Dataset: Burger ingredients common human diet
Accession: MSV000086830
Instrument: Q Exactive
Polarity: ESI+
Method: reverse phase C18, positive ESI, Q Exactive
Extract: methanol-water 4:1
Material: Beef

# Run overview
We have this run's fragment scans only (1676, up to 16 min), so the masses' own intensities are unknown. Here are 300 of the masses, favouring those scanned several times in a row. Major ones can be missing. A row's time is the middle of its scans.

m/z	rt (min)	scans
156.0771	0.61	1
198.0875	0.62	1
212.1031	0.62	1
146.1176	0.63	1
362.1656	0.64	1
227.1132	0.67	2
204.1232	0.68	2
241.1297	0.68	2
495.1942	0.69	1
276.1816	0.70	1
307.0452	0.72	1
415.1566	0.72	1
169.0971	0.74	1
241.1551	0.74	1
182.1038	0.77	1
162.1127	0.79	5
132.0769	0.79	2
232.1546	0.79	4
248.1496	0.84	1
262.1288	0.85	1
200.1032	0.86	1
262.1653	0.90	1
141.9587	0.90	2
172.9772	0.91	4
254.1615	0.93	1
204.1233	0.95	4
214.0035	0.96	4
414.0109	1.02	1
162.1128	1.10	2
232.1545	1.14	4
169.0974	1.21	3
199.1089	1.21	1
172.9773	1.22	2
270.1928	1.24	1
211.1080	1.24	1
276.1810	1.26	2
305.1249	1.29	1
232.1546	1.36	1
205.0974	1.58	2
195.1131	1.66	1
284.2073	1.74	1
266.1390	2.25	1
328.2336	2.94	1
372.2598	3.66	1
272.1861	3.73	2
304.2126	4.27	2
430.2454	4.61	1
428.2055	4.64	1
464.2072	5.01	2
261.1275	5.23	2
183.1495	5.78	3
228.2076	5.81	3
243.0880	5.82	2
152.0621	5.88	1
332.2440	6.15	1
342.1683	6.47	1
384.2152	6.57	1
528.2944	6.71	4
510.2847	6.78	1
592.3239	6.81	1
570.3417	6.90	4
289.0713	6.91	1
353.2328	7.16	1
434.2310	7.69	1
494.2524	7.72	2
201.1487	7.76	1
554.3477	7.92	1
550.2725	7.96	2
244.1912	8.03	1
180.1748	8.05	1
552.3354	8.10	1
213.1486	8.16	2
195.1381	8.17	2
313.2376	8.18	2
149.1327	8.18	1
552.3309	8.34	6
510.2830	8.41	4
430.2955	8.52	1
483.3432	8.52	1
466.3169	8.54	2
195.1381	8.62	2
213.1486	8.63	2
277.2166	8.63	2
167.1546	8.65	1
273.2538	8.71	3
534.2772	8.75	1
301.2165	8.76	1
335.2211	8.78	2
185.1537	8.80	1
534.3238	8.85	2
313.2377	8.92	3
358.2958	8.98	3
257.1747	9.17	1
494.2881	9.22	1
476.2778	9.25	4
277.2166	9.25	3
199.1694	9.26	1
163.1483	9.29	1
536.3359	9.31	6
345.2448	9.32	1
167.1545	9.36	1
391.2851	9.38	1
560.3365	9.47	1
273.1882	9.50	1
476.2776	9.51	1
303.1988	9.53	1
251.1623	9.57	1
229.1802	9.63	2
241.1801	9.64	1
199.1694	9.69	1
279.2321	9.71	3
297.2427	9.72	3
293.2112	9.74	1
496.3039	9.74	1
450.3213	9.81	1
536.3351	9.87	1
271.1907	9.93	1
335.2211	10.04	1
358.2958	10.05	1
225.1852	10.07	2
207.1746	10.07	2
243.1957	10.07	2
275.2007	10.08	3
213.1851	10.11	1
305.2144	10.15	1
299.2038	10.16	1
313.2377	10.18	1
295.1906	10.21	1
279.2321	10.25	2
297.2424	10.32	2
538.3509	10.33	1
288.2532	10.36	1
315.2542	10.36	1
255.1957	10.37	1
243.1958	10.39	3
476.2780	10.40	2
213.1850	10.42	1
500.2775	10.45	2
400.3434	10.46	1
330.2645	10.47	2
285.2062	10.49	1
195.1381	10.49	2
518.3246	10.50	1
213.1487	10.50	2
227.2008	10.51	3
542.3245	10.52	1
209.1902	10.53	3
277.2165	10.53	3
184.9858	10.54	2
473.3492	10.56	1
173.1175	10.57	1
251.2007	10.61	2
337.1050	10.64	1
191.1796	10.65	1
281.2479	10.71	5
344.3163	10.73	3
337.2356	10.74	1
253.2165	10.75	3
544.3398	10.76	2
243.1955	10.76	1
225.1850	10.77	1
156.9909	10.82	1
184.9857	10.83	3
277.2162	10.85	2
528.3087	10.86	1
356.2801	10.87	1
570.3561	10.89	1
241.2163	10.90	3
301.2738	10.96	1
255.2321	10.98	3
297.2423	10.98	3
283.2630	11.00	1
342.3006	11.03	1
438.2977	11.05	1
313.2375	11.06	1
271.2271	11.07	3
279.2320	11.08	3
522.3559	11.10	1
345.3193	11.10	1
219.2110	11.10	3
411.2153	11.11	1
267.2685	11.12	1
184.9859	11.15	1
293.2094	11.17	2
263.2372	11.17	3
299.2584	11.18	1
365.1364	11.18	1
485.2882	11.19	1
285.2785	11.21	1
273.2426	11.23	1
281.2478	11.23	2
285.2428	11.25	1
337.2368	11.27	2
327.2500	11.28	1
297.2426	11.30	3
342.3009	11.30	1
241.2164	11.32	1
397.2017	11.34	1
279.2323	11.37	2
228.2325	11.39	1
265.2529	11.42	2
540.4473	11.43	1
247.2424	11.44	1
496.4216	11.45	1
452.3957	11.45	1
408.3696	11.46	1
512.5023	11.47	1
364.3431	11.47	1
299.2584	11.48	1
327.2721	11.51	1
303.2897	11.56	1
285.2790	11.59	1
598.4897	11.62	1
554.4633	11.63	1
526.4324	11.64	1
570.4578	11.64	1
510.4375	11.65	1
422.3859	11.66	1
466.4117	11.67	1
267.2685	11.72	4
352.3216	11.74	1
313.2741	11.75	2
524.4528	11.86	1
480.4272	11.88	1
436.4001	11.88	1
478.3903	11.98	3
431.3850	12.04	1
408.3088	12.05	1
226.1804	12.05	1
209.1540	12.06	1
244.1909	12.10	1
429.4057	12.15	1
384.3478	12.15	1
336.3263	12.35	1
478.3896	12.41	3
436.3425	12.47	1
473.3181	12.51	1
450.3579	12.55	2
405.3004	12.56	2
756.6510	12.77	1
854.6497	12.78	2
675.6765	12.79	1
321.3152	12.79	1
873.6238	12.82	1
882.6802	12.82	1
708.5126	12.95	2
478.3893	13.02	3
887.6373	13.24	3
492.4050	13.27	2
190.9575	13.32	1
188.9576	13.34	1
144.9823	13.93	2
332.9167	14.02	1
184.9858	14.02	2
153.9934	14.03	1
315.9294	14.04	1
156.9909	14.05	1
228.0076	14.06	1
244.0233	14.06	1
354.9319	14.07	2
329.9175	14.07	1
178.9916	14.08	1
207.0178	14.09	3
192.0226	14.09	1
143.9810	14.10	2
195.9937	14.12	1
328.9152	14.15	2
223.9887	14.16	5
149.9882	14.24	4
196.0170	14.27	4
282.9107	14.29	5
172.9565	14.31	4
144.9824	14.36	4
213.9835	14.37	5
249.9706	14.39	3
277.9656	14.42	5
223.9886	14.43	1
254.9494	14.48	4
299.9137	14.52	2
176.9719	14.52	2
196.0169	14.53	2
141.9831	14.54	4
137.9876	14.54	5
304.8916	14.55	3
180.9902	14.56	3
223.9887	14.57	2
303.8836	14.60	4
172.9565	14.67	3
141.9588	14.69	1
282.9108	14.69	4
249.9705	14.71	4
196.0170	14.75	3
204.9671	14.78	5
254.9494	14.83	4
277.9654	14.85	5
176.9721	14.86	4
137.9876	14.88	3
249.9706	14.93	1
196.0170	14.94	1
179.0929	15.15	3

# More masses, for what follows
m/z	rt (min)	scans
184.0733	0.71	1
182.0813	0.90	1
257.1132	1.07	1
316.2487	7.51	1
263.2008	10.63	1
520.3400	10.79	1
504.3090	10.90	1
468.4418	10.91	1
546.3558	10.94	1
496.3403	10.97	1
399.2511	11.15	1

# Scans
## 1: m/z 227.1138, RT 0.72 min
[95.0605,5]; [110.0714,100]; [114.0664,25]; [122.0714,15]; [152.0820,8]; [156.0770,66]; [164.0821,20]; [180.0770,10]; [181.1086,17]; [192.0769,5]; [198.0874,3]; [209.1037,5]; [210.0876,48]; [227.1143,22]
Level 2: Carnosine | C9H14N4O3 | [M+H]+ | NCCC(=O)NC(Cc1c[nH]cn1)C(=O)O Stereochemistry is not determined. (Organic acids and derivatives > Peptidomimetics).
Fragment ions: 95.0605 C5H7N2+ | 110.0714 C5H8N3+ histidine immonium | 122.0714 C6H8N3+ | 152.0820 C7H10N3O+ | 156.0770 C6H10N3O2+ (piece *NC(Cc1c[nH]cn1)C(=O)O) | 164.0821 C8H10N3O+ | 180.0770 C8H10N3O2+ | 181.1086 C8H13N4O+ | 192.0769 C9H10N3O2+ | 198.0874 C8H12N3O3+ | 209.1037 C9H13N4O2+ | 210.0876 C9H12N3O3+ | 227.1143 C9H15N4O3+ precursor

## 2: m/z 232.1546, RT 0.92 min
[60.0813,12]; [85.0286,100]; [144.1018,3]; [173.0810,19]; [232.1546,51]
C11H22NO4, seen as [M]+: CAR 4:0. Branching and the place of the chain on the backbone are not determined. (acylcarnitine).
Fragment ions: 60.0813 C3H10N+ | 85.0286 C4H5O2+ | 144.1018 C7H14NO2+ | 173.0810 C8H13O4+ | 232.1546 C11H22NO4+ precursor

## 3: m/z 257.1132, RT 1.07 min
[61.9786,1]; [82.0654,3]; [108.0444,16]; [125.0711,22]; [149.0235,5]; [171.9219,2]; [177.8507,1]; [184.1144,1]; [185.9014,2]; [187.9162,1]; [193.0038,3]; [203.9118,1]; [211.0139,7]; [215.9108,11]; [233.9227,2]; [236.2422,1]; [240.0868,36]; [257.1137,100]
[M+H]+ of C11H16N2O5; best candidate, uncertain: 1-(beta-Ribofuranosyl)-1,4-dihydronicotinamide, NC(=O)C1=CN(C2OC(CO)C(O)C2O)C=CC1. (p = 0.56).
Fragment ions: 82.0654 C5H8N+ | 108.0444 C6H6NO+ | 125.0711 C6H9N2O+ | 149.0235 C8H5O3+ | 240.0868 C11H14NO5+ | 257.1137 C11H17N2O5+ precursor
Ranked candidates for C11H16N2O5 [M+H]+: 1-(beta-Ribofuranosyl)-1,4-dihydronicotinamide, NC(=O)C1=CN(C2OC(CO)C(O)C2O)C=CC1 56% | NC(=O)C1=CN(C2(O)COC(CO)C2O)C=CC1 3% | not listed 41%

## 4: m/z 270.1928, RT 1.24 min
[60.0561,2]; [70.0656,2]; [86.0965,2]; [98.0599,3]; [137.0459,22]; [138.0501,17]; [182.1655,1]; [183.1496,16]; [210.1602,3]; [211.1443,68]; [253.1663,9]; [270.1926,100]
Tentatively cyclo(L-Leu-Arg), CC(C)CC1NC(=O)C(CCCNC(=N)N)NC1=O or a related isomer (C12H23N5O2, [M+H]+). (p = 0.52). Class: Carboxylic acids and derivatives.
Fragment ions: 98.0599 C5H8NO+ | 137.0459 C5H5N4O+ | 183.1496 C10H19N2O+ | 211.1443 C11H19N2O2+ | 253.1663 C12H21N4O2+ | 270.1926 C12H24N5O2+ precursor
Ranked candidates for C12H23N5O2 [M+H]+: cyclo(L-Leu-Arg), CC(C)CC1NC(=O)C(CCCNC(=N)N)NC1=O 37% | CCC(C)C1NC(=O)C(CCCNC(=N)N)NC1=O (in silico) 5% | not listed 58%

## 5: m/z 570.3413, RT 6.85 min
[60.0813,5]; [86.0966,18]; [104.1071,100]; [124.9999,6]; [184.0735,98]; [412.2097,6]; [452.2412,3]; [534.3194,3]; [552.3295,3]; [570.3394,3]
Tentatively the lipid LPC 18:1;O3 (C26H52NO10P, [M+H]+). (p = 0.95).
Fragment ions: 60.0813 C3H10N+ | 86.0966 C5H12N+ | 104.1071 C5H14NO+ | 124.9999 C2H6O4P+ | 184.0735 C5H15NO4P+ | 412.2097 C17H35NO8P+ | 570.3394 C26H53NO10P+ precursor

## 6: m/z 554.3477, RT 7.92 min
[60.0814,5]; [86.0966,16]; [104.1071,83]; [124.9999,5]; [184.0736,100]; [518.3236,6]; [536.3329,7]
Tentatively the lipid PC 18:0;O (C26H52NO9P, [M+H]+). (p = 0.93).
Fragment ions: 60.0814 C3H10N+ | 86.0966 C5H12N+ | 104.1071 C5H14NO+ | 124.9999 C2H6O4P+ | 184.0736 C5H15NO4P+ | 518.3236 C26H49NO7P+

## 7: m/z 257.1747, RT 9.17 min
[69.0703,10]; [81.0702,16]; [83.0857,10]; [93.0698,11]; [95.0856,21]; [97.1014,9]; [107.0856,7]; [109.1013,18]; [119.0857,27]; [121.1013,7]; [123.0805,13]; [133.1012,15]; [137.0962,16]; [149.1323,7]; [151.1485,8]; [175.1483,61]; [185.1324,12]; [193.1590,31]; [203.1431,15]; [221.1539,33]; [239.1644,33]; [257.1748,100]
Tentatively the lipid FA 14:2;O2 (C14H24O4, [M+H]+). (p = 0.66).
Fragment ions: 69.0703 C5H9+ | 81.0702 C6H9+ | 83.0857 C6H11+ | 93.0698 C7H9+ | 95.0856 C7H11+ | 97.1014 C7H13+ | 107.0856 C8H11+ | 109.1013 C8H13+ | 119.0857 C9H11+ | 121.1013 C9H13+ | 123.0805 C8H11O+ | 133.1012 C10H13+ | 137.0962 C9H13O+ | 149.1323 C11H17+ | 151.1485 C11H19+ | 175.1483 C13H19+ | 185.1324 C14H17+ | 193.1590 C13H21O+ | 203.1431 C14H19O+ | 221.1539 C14H21O2+ | 239.1644 C14H23O3+ | 257.1748 C14H25O4+ precursor

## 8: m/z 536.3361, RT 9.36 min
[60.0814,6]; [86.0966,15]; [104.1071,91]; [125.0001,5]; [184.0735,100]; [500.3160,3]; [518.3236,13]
Tentatively the lipid LPC 18:2;O (C26H50NO8P, [M+H]+). (p = 0.95).
Fragment ions: 60.0814 C3H10N+ | 86.0966 C5H12N+ | 104.1071 C5H14NO+ | 125.0001 C2H6O4P+ | 184.0735 C5H15NO4P+ | 518.3236 C26H49NO7P+

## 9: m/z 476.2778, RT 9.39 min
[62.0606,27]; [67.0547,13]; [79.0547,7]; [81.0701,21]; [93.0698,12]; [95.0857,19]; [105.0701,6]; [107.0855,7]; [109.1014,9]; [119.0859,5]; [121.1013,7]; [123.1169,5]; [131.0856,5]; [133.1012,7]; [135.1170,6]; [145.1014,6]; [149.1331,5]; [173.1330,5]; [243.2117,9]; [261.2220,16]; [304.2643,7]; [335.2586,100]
Lipid: LPE 18:3 (C23H42NO7P, [M+H]+).
Fragment ions: 62.0606 C2H8NO+ | 67.0547 C5H7+ | 79.0547 C6H7+ | 81.0701 C6H9+ | 93.0698 C7H9+ | 95.0857 C7H11+ | 105.0701 C8H9+ | 107.0855 C8H11+ | 109.1014 C8H13+ | 119.0859 C9H11+ | 121.1013 C9H13+ | 123.1169 C9H15+ | 131.0856 C10H11+ | 133.1012 C10H13+ | 135.1170 C10H15+ | 145.1014 C11H13+ | 149.1331 C11H17+ | 173.1330 C13H17+ | 243.2117 C18H27+ | 261.2220 C18H29O+ | 304.2643 C20H34NO+ | 335.2586 C21H35O3+

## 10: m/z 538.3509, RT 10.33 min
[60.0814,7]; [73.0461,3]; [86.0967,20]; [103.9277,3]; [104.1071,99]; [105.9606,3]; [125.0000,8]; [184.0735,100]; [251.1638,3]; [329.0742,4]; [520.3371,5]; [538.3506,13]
[M+H]+ of LPC 18:1;O, C26H52NO8P. (p = 0.91).
Fragment ions: 60.0814 C3H10N+ | 86.0967 C5H12N+ | 104.1071 C5H14NO+ | 125.0000 C2H6O4P+ | 184.0735 C5H15NO4P+ | 538.3506 C26H53NO8P+ precursor

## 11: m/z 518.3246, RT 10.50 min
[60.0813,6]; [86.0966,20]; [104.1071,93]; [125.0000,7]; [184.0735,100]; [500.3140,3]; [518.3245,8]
Fragments are those of a lysophosphatidylcholine. Mass fits LPC 18:3, C26H48NO7P, as [M+H]+. Double-bond position and branching are not determined.
Fragment ions: 60.0813 C3H10N+ | 86.0966 C5H12N+ | 104.1071 C5H14NO+ | 125.0000 C2H6O4P+ | 184.0735 C5H15NO4P+ | 518.3245 C26H49NO7P+ precursor

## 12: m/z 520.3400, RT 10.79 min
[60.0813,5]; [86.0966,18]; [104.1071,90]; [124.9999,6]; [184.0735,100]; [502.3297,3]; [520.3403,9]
LPC 18:2, C26H50NO7P, [M+H]+; lysophosphatidylcholine by its class-specific fragments. The chain is known only by its carbons and double bonds.
Fragment ions: 60.0813 C3H10N+ | 86.0966 C5H12N+ | 104.1071 C5H14NO+ | 124.9999 C2H6O4P+ | 184.0735 C5H15NO4P+ | 520.3403 C26H51NO7P+ precursor

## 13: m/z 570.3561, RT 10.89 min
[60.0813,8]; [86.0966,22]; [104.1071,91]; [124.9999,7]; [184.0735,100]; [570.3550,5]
Fragments are those of a lysophosphatidylcholine. Mass fits LPC 22:5, C30H52NO7P, as [M+H]+.
Fragment ions: 60.0813 C3H10N+ | 86.0966 C5H12N+ | 104.1071 C5H14NO+ | 124.9999 C2H6O4P+ | 184.0735 C5H15NO4P+ | 570.3550 C30H53NO7P+ precursor

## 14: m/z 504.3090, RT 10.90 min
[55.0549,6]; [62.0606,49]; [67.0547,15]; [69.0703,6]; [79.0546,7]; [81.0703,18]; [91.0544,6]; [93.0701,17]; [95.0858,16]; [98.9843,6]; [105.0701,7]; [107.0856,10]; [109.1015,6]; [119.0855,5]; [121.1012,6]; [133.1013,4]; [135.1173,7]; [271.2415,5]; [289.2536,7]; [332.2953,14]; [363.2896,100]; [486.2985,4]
Fragments are those of a lysophosphatidylethanolamine. Mass fits LPE 20:3, C25H46NO7P, as [M+H]+. The chain is known only by its carbons and double bonds.
Fragment ions: 55.0549 C4H7+ | 62.0606 C2H8NO+ | 67.0547 C5H7+ | 69.0703 C5H9+ | 79.0546 C6H7+ | 81.0703 C6H9+ | 91.0544 C7H7+ | 93.0701 C7H9+ | 95.0858 C7H11+ | 98.9843 H4O4P+ | 105.0701 C8H9+ | 107.0856 C8H11+ | 109.1015 C8H13+ | 119.0855 C9H11+ | 121.1012 C9H13+ | 133.1013 C10H13+ | 135.1173 C10H15+ | 271.2415 C20H31+ | 289.2536 C20H33O+ | 332.2953 C22H38NO+ | 363.2896 C23H39O3+ | 486.2985 C25H45NO6P+

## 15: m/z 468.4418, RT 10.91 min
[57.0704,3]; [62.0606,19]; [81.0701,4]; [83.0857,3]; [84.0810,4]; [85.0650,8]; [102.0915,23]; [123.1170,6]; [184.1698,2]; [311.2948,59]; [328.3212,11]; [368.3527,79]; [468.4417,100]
[M+H]+ of C29H57NO3; probably CCCCCCCCCCCCCCCCCC(=O)OCCN1C(C)(C)CC(O)CC1(C)C or a near isomer. (p = 0.72). Class: Fatty Acyls.
Fragment ions: 57.0704 C4H9+ | 62.0606 C2H8NO+ | 81.0701 C6H9+ | 84.0810 C5H10N+ | 85.0650 C5H9O+ | 102.0915 C5H12NO+ | 123.1170 C9H15+ | 311.2948 C20H39O2+ | 328.3212 C20H42NO2+ | 368.3527 C23H46NO2+ | 468.4417 C29H58NO3+ precursor

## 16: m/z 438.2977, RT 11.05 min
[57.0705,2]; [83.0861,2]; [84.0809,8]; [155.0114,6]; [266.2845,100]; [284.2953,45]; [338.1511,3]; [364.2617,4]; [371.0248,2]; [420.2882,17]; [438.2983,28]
Lipid LPE O-16:1 (C21H44NO6P, [M+H]+), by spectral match. Double-bond position and branching are not determined. (ether lysophosphatidylethanolamine).
Fragment ions: 83.0861 C6H11+ | 84.0809 C5H10N+ | 155.0114 C3H8O5P+ | 266.2845 C18H36N+ | 284.2953 C18H38NO+ | 364.2617 C18H39NO4P+ | 420.2882 C21H43NO5P+ | 438.2983 C21H45NO6P+ precursor

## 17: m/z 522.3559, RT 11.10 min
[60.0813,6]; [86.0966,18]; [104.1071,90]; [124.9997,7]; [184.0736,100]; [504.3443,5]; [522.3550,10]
Level 3: LPC 18:1 | C26H52NO7P | [M+H]+.
Fragment ions: 60.0813 C3H10N+ | 86.0966 C5H12N+ | 104.1071 C5H14NO+ | 124.9997 C2H6O4P+ | 184.0736 C5H15NO4P+ | 504.3443 C26H51NO6P+ | 522.3550 C26H53NO7P+ precursor

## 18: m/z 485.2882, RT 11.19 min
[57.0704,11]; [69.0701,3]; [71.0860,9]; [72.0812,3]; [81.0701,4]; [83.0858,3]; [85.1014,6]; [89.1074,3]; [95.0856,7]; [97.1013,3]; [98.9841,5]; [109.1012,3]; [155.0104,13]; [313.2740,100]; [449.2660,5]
Tentatively the lipid LPG 16:0 (C22H45O9P, [M+H]+). (p = 0.69).
Fragment ions: 57.0704 C4H9+ | 71.0860 C5H11+ | 85.1014 C6H13+ | 95.0856 C7H11+ | 98.9841 H4O4P+ | 155.0104 C3H8O5P+ | 313.2740 C19H37O3+ | 449.2660 C22H42O7P+

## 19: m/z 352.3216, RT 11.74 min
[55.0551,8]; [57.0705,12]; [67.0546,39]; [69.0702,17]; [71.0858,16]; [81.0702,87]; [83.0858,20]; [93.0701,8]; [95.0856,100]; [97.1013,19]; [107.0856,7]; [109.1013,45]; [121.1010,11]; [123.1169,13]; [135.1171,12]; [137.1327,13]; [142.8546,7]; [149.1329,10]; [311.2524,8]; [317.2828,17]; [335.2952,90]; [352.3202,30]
Tentatively the lipid FA 22:3 (C22H38O2, [M+NH4]+). (p = 0.52).
Fragment ions: 55.0551 C4H7+ | 57.0705 C4H9+ | 67.0546 C5H7+ | 69.0702 C5H9+ | 71.0858 C5H11+ | 81.0702 C6H9+ | 83.0858 C6H11+ | 93.0701 C7H9+ | 95.0856 C7H11+ | 97.1013 C7H13+ | 107.0856 C8H11+ | 109.1013 C8H13+ | 121.1010 C9H13+ | 123.1169 C9H15+ | 135.1171 C10H15+ | 137.1327 C10H17+ | 149.1329 C11H17+ | 335.2952 C22H39O2+ | 352.3202 C22H42NO2+ precursor

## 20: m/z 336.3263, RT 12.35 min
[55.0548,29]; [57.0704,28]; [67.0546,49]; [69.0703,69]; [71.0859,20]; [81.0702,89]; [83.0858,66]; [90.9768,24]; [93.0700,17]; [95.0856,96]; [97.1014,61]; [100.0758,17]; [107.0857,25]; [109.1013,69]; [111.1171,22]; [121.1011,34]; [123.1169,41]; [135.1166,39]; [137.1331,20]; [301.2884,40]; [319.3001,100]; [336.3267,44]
Tentatively the lipid FA 22:2 amide (C22H41NO, [M+H]+). (p = 0.61).
Fragment ions: 55.0548 C4H7+ | 57.0704 C4H9+ | 67.0546 C5H7+ | 69.0703 C5H9+ | 71.0859 C5H11+ | 81.0702 C6H9+ | 83.0858 C6H11+ | 93.0700 C7H9+ | 95.0856 C7H11+ | 97.1014 C7H13+ | 100.0758 C5H10NO+ | 107.0857 C8H11+ | 109.1013 C8H13+ | 111.1171 C8H15+ | 121.1011 C9H13+ | 123.1169 C9H15+ | 135.1166 C10H15+ | 137.1331 C10H17+ | 319.3001 C22H39O+ | 336.3267 C22H42NO+ precursor

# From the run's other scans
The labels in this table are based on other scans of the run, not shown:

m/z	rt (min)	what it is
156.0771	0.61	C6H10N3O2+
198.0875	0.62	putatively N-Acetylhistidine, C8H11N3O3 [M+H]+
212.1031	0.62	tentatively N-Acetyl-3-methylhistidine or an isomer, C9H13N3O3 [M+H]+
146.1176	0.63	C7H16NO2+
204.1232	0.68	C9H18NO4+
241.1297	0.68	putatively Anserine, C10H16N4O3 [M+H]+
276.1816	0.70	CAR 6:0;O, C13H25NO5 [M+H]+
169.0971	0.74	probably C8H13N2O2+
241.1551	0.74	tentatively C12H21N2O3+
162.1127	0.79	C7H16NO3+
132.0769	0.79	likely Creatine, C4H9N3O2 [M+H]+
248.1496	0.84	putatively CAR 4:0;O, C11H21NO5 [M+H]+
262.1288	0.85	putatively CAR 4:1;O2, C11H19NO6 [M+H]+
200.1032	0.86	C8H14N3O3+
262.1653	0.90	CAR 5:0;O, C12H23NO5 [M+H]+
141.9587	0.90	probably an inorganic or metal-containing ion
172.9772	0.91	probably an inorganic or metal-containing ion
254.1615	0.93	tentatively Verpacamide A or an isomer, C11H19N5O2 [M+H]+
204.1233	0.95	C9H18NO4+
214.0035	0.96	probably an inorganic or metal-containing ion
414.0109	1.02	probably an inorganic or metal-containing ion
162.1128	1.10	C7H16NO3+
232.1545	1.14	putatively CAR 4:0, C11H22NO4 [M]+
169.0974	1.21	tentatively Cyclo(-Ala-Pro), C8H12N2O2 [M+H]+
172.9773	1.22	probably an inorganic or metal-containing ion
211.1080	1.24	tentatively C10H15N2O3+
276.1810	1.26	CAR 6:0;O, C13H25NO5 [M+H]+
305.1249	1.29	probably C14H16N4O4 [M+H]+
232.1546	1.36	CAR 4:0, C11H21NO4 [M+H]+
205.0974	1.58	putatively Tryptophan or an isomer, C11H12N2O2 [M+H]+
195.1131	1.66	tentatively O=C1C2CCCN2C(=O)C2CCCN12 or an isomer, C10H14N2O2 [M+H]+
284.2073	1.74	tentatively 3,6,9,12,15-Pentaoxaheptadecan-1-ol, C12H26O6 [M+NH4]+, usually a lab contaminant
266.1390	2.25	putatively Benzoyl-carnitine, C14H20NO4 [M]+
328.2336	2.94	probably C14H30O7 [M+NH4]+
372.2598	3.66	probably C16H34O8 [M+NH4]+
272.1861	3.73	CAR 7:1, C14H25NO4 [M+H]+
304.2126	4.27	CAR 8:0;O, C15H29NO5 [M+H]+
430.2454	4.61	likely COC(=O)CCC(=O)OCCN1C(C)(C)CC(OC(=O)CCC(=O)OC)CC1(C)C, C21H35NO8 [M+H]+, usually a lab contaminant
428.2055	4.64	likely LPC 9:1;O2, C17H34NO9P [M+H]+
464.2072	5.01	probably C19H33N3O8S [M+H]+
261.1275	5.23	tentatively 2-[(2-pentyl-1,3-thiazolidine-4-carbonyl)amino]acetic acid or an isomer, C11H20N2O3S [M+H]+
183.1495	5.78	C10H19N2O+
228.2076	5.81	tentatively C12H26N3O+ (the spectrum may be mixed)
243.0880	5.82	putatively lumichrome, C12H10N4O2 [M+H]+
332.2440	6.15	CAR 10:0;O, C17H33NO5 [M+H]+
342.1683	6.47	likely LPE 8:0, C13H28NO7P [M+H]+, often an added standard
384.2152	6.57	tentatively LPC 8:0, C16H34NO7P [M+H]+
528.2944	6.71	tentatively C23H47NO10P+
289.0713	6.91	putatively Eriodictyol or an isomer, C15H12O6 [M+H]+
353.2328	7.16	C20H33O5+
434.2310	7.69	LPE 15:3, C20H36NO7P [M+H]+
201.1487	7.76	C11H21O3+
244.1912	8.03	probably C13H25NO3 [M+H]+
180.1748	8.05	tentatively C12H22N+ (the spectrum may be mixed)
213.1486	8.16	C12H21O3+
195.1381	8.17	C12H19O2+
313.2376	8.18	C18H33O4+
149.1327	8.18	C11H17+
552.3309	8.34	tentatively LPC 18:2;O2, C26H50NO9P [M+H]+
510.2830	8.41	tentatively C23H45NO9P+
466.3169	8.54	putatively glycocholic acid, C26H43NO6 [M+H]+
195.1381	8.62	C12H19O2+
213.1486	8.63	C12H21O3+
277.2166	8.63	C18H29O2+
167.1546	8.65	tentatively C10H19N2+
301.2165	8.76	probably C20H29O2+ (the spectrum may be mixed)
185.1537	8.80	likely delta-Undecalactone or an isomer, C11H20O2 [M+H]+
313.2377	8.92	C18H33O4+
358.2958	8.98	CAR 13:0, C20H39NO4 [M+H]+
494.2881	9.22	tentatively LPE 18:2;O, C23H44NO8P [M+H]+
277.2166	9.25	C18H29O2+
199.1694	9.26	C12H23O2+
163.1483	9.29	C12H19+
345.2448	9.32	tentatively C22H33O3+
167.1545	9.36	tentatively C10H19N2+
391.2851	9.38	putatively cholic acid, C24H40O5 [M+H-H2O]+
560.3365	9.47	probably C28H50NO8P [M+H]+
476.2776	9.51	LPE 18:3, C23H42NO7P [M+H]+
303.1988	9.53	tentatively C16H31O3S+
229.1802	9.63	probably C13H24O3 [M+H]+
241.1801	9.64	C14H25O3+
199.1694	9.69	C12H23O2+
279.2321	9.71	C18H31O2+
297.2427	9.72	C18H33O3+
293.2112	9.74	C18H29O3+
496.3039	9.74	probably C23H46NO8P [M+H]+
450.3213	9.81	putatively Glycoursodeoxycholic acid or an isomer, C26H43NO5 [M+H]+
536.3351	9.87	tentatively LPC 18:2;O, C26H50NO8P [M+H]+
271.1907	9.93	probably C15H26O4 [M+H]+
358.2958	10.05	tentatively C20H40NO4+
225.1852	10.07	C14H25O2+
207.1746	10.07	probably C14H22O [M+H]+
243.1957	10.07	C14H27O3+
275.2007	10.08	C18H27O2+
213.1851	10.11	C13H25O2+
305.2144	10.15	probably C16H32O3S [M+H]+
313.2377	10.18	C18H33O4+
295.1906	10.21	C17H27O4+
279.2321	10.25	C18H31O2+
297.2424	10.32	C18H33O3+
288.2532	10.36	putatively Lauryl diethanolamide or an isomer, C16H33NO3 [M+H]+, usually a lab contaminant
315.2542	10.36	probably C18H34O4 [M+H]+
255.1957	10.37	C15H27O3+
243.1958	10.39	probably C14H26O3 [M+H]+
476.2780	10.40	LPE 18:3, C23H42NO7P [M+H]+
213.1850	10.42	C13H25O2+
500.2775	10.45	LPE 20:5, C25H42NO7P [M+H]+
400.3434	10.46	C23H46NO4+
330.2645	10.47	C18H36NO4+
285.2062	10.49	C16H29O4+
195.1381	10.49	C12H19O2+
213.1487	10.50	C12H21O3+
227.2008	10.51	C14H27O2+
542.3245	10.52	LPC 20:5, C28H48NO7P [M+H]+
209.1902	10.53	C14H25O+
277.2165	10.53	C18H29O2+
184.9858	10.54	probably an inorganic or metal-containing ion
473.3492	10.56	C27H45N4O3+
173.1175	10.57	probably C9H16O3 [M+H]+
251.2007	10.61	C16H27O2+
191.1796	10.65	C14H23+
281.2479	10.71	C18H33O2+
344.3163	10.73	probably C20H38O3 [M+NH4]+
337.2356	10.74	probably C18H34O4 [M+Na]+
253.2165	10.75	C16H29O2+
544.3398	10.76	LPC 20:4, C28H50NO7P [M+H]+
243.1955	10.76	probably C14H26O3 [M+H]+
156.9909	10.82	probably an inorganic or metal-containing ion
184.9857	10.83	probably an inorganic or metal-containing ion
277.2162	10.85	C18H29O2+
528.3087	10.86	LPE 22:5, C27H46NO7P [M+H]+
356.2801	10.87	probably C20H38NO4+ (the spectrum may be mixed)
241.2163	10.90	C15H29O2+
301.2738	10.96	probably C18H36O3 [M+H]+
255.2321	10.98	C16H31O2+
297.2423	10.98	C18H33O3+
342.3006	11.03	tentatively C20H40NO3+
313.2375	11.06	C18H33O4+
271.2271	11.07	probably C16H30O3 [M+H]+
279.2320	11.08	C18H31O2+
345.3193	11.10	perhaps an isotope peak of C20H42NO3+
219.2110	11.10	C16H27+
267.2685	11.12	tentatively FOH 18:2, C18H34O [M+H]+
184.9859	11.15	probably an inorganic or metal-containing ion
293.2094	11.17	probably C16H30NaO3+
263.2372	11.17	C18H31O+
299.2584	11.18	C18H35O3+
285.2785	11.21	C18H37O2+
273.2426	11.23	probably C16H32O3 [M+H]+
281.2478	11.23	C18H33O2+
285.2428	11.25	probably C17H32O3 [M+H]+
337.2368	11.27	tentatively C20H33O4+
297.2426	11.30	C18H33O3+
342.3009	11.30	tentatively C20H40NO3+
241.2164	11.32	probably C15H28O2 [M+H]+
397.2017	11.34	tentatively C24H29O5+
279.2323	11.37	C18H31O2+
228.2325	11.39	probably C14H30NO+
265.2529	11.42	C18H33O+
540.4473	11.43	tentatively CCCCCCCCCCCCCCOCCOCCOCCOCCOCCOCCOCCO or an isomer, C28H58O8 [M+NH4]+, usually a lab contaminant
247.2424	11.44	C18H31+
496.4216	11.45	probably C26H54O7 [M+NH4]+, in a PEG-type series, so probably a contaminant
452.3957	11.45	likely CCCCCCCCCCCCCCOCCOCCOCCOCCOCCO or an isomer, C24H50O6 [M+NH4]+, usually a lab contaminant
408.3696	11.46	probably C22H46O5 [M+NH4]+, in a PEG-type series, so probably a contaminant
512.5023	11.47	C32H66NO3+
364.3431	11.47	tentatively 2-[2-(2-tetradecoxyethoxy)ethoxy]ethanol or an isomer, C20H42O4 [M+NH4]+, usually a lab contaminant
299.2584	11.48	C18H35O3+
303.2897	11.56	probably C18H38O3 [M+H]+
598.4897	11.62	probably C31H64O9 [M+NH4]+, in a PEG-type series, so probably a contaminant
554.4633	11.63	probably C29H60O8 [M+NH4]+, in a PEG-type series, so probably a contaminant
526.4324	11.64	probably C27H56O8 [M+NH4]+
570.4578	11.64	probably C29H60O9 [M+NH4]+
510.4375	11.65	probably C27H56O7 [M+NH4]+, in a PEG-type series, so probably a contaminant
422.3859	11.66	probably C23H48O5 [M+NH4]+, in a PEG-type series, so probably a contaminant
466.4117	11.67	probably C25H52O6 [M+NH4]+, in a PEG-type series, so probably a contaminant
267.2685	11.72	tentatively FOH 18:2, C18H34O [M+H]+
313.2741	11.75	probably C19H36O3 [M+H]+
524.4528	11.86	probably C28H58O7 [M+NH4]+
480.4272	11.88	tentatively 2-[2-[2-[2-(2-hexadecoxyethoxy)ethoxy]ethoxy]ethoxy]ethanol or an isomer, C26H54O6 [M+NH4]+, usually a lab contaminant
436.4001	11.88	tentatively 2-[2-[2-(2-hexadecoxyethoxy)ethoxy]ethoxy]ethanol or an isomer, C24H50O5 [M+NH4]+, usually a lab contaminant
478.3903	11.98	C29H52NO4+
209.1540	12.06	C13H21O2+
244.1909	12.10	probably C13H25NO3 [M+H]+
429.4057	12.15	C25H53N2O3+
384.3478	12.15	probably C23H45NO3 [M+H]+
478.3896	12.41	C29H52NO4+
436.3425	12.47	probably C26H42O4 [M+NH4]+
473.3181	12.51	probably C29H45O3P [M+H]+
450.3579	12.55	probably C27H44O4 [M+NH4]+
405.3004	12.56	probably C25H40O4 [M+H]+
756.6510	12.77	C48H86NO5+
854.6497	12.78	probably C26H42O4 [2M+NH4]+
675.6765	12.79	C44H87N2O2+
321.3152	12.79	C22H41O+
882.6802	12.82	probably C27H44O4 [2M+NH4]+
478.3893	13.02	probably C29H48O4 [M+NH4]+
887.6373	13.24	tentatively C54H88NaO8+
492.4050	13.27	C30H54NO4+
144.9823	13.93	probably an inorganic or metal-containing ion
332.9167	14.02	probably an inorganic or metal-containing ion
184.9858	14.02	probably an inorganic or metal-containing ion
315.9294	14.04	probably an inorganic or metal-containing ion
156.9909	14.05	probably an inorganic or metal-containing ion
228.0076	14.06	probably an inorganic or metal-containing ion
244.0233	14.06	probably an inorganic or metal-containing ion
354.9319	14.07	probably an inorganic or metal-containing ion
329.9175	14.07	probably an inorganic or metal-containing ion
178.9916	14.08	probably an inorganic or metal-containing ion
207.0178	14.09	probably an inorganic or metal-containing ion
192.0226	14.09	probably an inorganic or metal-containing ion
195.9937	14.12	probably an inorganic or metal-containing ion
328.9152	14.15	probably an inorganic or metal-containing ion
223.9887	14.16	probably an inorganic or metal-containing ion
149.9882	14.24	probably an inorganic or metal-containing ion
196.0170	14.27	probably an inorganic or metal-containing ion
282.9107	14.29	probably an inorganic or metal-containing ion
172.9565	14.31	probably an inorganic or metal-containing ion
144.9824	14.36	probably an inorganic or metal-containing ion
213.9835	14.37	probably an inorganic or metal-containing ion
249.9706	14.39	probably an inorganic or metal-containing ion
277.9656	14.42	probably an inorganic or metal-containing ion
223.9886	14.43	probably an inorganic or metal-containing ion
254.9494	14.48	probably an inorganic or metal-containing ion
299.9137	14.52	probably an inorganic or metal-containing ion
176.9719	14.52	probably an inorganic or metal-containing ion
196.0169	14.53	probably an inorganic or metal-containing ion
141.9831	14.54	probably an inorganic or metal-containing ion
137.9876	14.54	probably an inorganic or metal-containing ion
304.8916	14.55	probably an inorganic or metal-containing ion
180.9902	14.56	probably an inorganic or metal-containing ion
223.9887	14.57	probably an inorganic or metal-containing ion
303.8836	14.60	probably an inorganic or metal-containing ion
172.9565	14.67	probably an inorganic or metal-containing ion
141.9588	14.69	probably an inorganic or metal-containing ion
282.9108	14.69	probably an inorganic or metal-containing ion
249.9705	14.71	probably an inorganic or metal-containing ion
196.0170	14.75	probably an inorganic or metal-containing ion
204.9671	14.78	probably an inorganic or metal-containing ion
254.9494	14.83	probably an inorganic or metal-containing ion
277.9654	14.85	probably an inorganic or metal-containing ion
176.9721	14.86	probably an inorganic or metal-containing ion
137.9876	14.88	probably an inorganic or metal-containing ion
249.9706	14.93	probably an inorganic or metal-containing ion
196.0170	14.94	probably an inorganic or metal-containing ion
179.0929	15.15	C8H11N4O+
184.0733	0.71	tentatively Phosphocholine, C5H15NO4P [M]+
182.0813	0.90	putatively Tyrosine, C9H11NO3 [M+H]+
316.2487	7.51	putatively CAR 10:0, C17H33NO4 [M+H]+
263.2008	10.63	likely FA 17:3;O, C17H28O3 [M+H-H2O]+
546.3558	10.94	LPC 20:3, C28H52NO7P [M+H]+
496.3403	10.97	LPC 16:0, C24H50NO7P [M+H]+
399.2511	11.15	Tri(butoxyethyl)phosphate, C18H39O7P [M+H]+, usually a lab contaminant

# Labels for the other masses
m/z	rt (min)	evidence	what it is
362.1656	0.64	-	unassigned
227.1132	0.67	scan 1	putatively Carnosine, C9H14N4O3 [M+H]+
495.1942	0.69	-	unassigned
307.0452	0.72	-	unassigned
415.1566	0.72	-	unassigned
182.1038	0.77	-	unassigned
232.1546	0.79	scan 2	putatively CAR 4:0, C11H22NO4 [M]+
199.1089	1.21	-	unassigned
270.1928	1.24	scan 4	tentatively cyclo(L-Leu-Arg) or an isomer, C12H23N5O2 [M+H]+
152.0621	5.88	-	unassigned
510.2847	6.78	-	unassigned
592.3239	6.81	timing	probably [M+Na]+ of the molecule that gives 570.3417 (tentatively LPC 18:1;O3)
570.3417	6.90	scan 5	tentatively LPC 18:1;O3, C26H52NO10P [M+H]+
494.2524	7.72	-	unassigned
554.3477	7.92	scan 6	tentatively PC 18:0;O, C26H52NO9P [M+H]+
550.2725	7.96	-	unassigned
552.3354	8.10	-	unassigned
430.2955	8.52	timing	probably [M+H-2H2O]+ of the molecule that gives 466.3169 (putatively glycocholic acid)
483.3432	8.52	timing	probably [M+NH4]+ of the molecule that gives 466.3169 (putatively glycocholic acid)
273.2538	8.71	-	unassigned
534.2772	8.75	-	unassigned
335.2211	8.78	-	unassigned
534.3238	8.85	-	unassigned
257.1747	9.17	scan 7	tentatively FA 14:2;O2, C14H24O4 [M+H]+
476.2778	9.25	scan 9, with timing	LPE 18:3, C23H42NO7P [M+H]+, though it may just be [M+H-H2O]+ of the molecule that gives 494.2881 (tentatively LPE 18:2;O)
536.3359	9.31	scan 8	tentatively LPC 18:2;O, C26H50NO8P [M+H]+
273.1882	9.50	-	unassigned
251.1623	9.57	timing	probably [M+Na]+ of the molecule that gives 229.1802 (C13H24O3)
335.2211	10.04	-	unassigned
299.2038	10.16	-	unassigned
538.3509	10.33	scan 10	LPC 18:1;O, C26H52NO8P [M+H]+
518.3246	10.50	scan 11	LPC 18:3, C26H48NO7P [M+H]+
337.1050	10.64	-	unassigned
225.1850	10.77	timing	probably [M+H-H2O]+ of the molecule that gives 243.1955 (C14H26O3)
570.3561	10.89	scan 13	LPC 22:5, C30H52NO7P [M+H]+
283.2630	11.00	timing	probably [M+H-H2O]+ of the molecule that gives 301.2738 (C18H36O3)
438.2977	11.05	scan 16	putatively LPE O-16:1, C21H44NO6P [M+H]+
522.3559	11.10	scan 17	LPC 18:1, C26H52NO7P [M+H]+
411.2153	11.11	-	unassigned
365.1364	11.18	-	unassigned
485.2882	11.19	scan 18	tentatively LPG 16:0, C22H45O9P [M+H]+
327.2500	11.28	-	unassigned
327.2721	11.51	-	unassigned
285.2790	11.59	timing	probably [M+H-H2O]+ of the molecule that gives 303.2897 (C18H38O3)
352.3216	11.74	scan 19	tentatively FA 22:3, C22H38O2 [M+NH4]+
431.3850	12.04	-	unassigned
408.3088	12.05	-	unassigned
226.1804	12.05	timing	probably [M+H-H2O]+ of the molecule that gives 244.1909 (C13H25NO3)
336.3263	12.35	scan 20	tentatively FA 22:2 amide, C22H41NO [M+H]+, usually a lab contaminant
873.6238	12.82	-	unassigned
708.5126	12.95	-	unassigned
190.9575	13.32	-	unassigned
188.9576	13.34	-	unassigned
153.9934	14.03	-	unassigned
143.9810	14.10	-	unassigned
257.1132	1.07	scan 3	tentatively 1-(beta-Ribofuranosyl)-1,4-dihydronicotinamide, C11H16N2O5 [M+H]+
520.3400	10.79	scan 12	LPC 18:2, C26H50NO7P [M+H]+
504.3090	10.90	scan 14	LPE 20:3, C25H46NO7P [M+H]+
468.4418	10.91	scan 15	likely CCCCCCCCCCCCCCCCCC(=O)OCCN1C(C)(C)CC(O)CC1(C)C or an isomer, C29H57NO3 [M+H]+, usually a lab contaminant

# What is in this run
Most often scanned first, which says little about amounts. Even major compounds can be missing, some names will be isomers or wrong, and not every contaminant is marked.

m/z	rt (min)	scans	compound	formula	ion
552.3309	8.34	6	tentatively LPC 18:2;O2	C26H50NO9P	[M+H]+
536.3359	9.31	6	tentatively LPC 18:2;O	C26H50NO8P	[M+H]+
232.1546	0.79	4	putatively CAR 4:0	C11H22NO4	[M]+
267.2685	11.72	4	tentatively FOH 18:2	C18H34O	[M+H]+
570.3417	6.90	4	tentatively LPC 18:1;O3	C26H52NO10P	[M+H]+
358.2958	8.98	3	CAR 13:0	C20H39NO4	[M+H]+
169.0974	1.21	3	tentatively Cyclo(-Ala-Pro)	C8H12N2O2	[M+H]+
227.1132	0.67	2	putatively Carnosine	C9H14N4O3	[M+H]+
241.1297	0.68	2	putatively Anserine	C10H16N4O3	[M+H]+
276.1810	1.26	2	CAR 6:0;O	C13H25NO5	[M+H]+
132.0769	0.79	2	likely Creatine	C4H9N3O2	[M+H]+
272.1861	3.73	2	CAR 7:1	C14H25NO4	[M+H]+
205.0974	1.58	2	putatively Tryptophan or an isomer	C11H12N2O2	[M+H]+
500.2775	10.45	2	LPE 20:5	C25H42NO7P	[M+H]+
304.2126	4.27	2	CAR 8:0;O	C15H29NO5	[M+H]+
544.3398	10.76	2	LPC 20:4	C28H50NO7P	[M+H]+
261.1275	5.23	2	tentatively 2-[(2-pentyl-1,3-thiazolidine-4-carbonyl)amino]acetic acid or an isomer	C11H20N2O3S	[M+H]+
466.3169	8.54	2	putatively glycocholic acid	C26H43NO6	[M+H]+
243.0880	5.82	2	putatively lumichrome	C12H10N4O2	[M+H]+
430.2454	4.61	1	likely COC(=O)CCC(=O)OCCN1C(C)(C)CC(OC(=O)CCC(=O)OC)CC1(C)C, usually a lab contaminant	C21H35NO8	[M+H]+
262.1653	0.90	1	CAR 5:0;O	C12H23NO5	[M+H]+
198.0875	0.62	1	putatively N-Acetylhistidine	C8H11N3O3	[M+H]+
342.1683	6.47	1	likely LPE 8:0, often an added standard	C13H28NO7P	[M+H]+
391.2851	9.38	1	putatively cholic acid	C24H40O5	[M+H-H2O]+
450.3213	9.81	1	putatively Glycoursodeoxycholic acid or an isomer	C26H43NO5	[M+H]+
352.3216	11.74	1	tentatively FA 22:3	C22H38O2	[M+NH4]+
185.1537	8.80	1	likely delta-Undecalactone or an isomer	C11H20O2	[M+H]+
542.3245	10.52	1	LPC 20:5	C28H48NO7P	[M+H]+
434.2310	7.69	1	LPE 15:3	C20H36NO7P	[M+H]+
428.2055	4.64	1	likely LPC 9:1;O2	C17H34NO9P	[M+H]+
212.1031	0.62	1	tentatively N-Acetyl-3-methylhistidine or an isomer	C9H13N3O3	[M+H]+
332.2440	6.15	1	CAR 10:0;O	C17H33NO5	[M+H]+
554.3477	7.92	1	tentatively PC 18:0;O	C26H52NO9P	[M+H]+
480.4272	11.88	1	tentatively 2-[2-[2-[2-(2-hexadecoxyethoxy)ethoxy]ethoxy]ethoxy]ethanol or an isomer, usually a lab contaminant	C26H54O6	[M+NH4]+
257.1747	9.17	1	tentatively FA 14:2;O2	C14H24O4	[M+H]+
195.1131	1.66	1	tentatively O=C1C2CCCN2C(=O)C2CCCN12 or an isomer	C10H14N2O2	[M+H]+
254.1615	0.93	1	tentatively Verpacamide A or an isomer	C11H19N5O2	[M+H]+
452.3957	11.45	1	likely CCCCCCCCCCCCCCOCCOCCOCCOCCOCCO or an isomer, usually a lab contaminant	C24H50O6	[M+NH4]+
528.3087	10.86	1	LPE 22:5	C27H46NO7P	[M+H]+
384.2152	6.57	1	tentatively LPC 8:0	C16H34NO7P	[M+H]+
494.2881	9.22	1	tentatively LPE 18:2;O	C23H44NO8P	[M+H]+
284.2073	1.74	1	tentatively 3,6,9,12,15-Pentaoxaheptadecan-1-ol, usually a lab contaminant	C12H26O6	[M+NH4]+
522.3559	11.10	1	LPC 18:1	C26H52NO7P	[M+H]+
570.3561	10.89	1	LPC 22:5	C30H52NO7P	[M+H]+
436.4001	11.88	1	tentatively 2-[2-[2-(2-hexadecoxyethoxy)ethoxy]ethoxy]ethanol or an isomer, usually a lab contaminant	C24H50O5	[M+NH4]+
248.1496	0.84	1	putatively CAR 4:0;O	C11H21NO5	[M+H]+
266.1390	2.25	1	putatively Benzoyl-carnitine	C14H20NO4	[M]+
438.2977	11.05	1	putatively LPE O-16:1	C21H44NO6P	[M+H]+
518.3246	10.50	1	LPC 18:3	C26H48NO7P	[M+H]+
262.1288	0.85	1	putatively CAR 4:1;O2	C11H19NO6	[M+H]+
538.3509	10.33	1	LPC 18:1;O	C26H52NO8P	[M+H]+
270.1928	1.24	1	tentatively cyclo(L-Leu-Arg) or an isomer	C12H23N5O2	[M+H]+
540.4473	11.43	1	tentatively CCCCCCCCCCCCCCOCCOCCOCCOCCOCCOCCOCCO or an isomer, usually a lab contaminant	C28H58O8	[M+NH4]+
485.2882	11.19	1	tentatively LPG 16:0	C22H45O9P	[M+H]+
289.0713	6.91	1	putatively Eriodictyol or an isomer	C15H12O6	[M+H]+
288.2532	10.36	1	putatively Lauryl diethanolamide or an isomer, usually a lab contaminant	C16H33NO3	[M+H]+
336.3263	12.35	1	tentatively FA 22:2 amide, usually a lab contaminant	C22H41NO	[M+H]+
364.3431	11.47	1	tentatively 2-[2-(2-tetradecoxyethoxy)ethoxy]ethanol or an isomer, usually a lab contaminant	C20H42O4	[M+NH4]+
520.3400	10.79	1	LPC 18:2	C26H50NO7P	[M+H]+
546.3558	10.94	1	LPC 20:3	C28H52NO7P	[M+H]+
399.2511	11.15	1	Tri(butoxyethyl)phosphate, usually a lab contaminant	C18H39O7P	[M+H]+
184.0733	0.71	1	tentatively Phosphocholine	C5H15NO4P	[M]+
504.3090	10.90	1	LPE 20:3	C25H46NO7P	[M+H]+
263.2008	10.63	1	likely FA 17:3;O	C17H28O3	[M+H-H2O]+
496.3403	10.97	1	LPC 16:0	C24H50NO7P	[M+H]+
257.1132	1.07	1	tentatively 1-(beta-Ribofuranosyl)-1,4-dihydronicotinamide	C11H16N2O5	[M+H]+
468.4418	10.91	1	likely CCCCCCCCCCCCCCCCCC(=O)OCCN1C(C)(C)CC(O)CC1(C)C or an isomer, usually a lab contaminant	C29H57NO3	[M+H]+
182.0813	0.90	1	putatively Tyrosine	C9H11NO3	[M+H]+
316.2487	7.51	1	putatively CAR 10:0	C17H33NO4	[M+H]+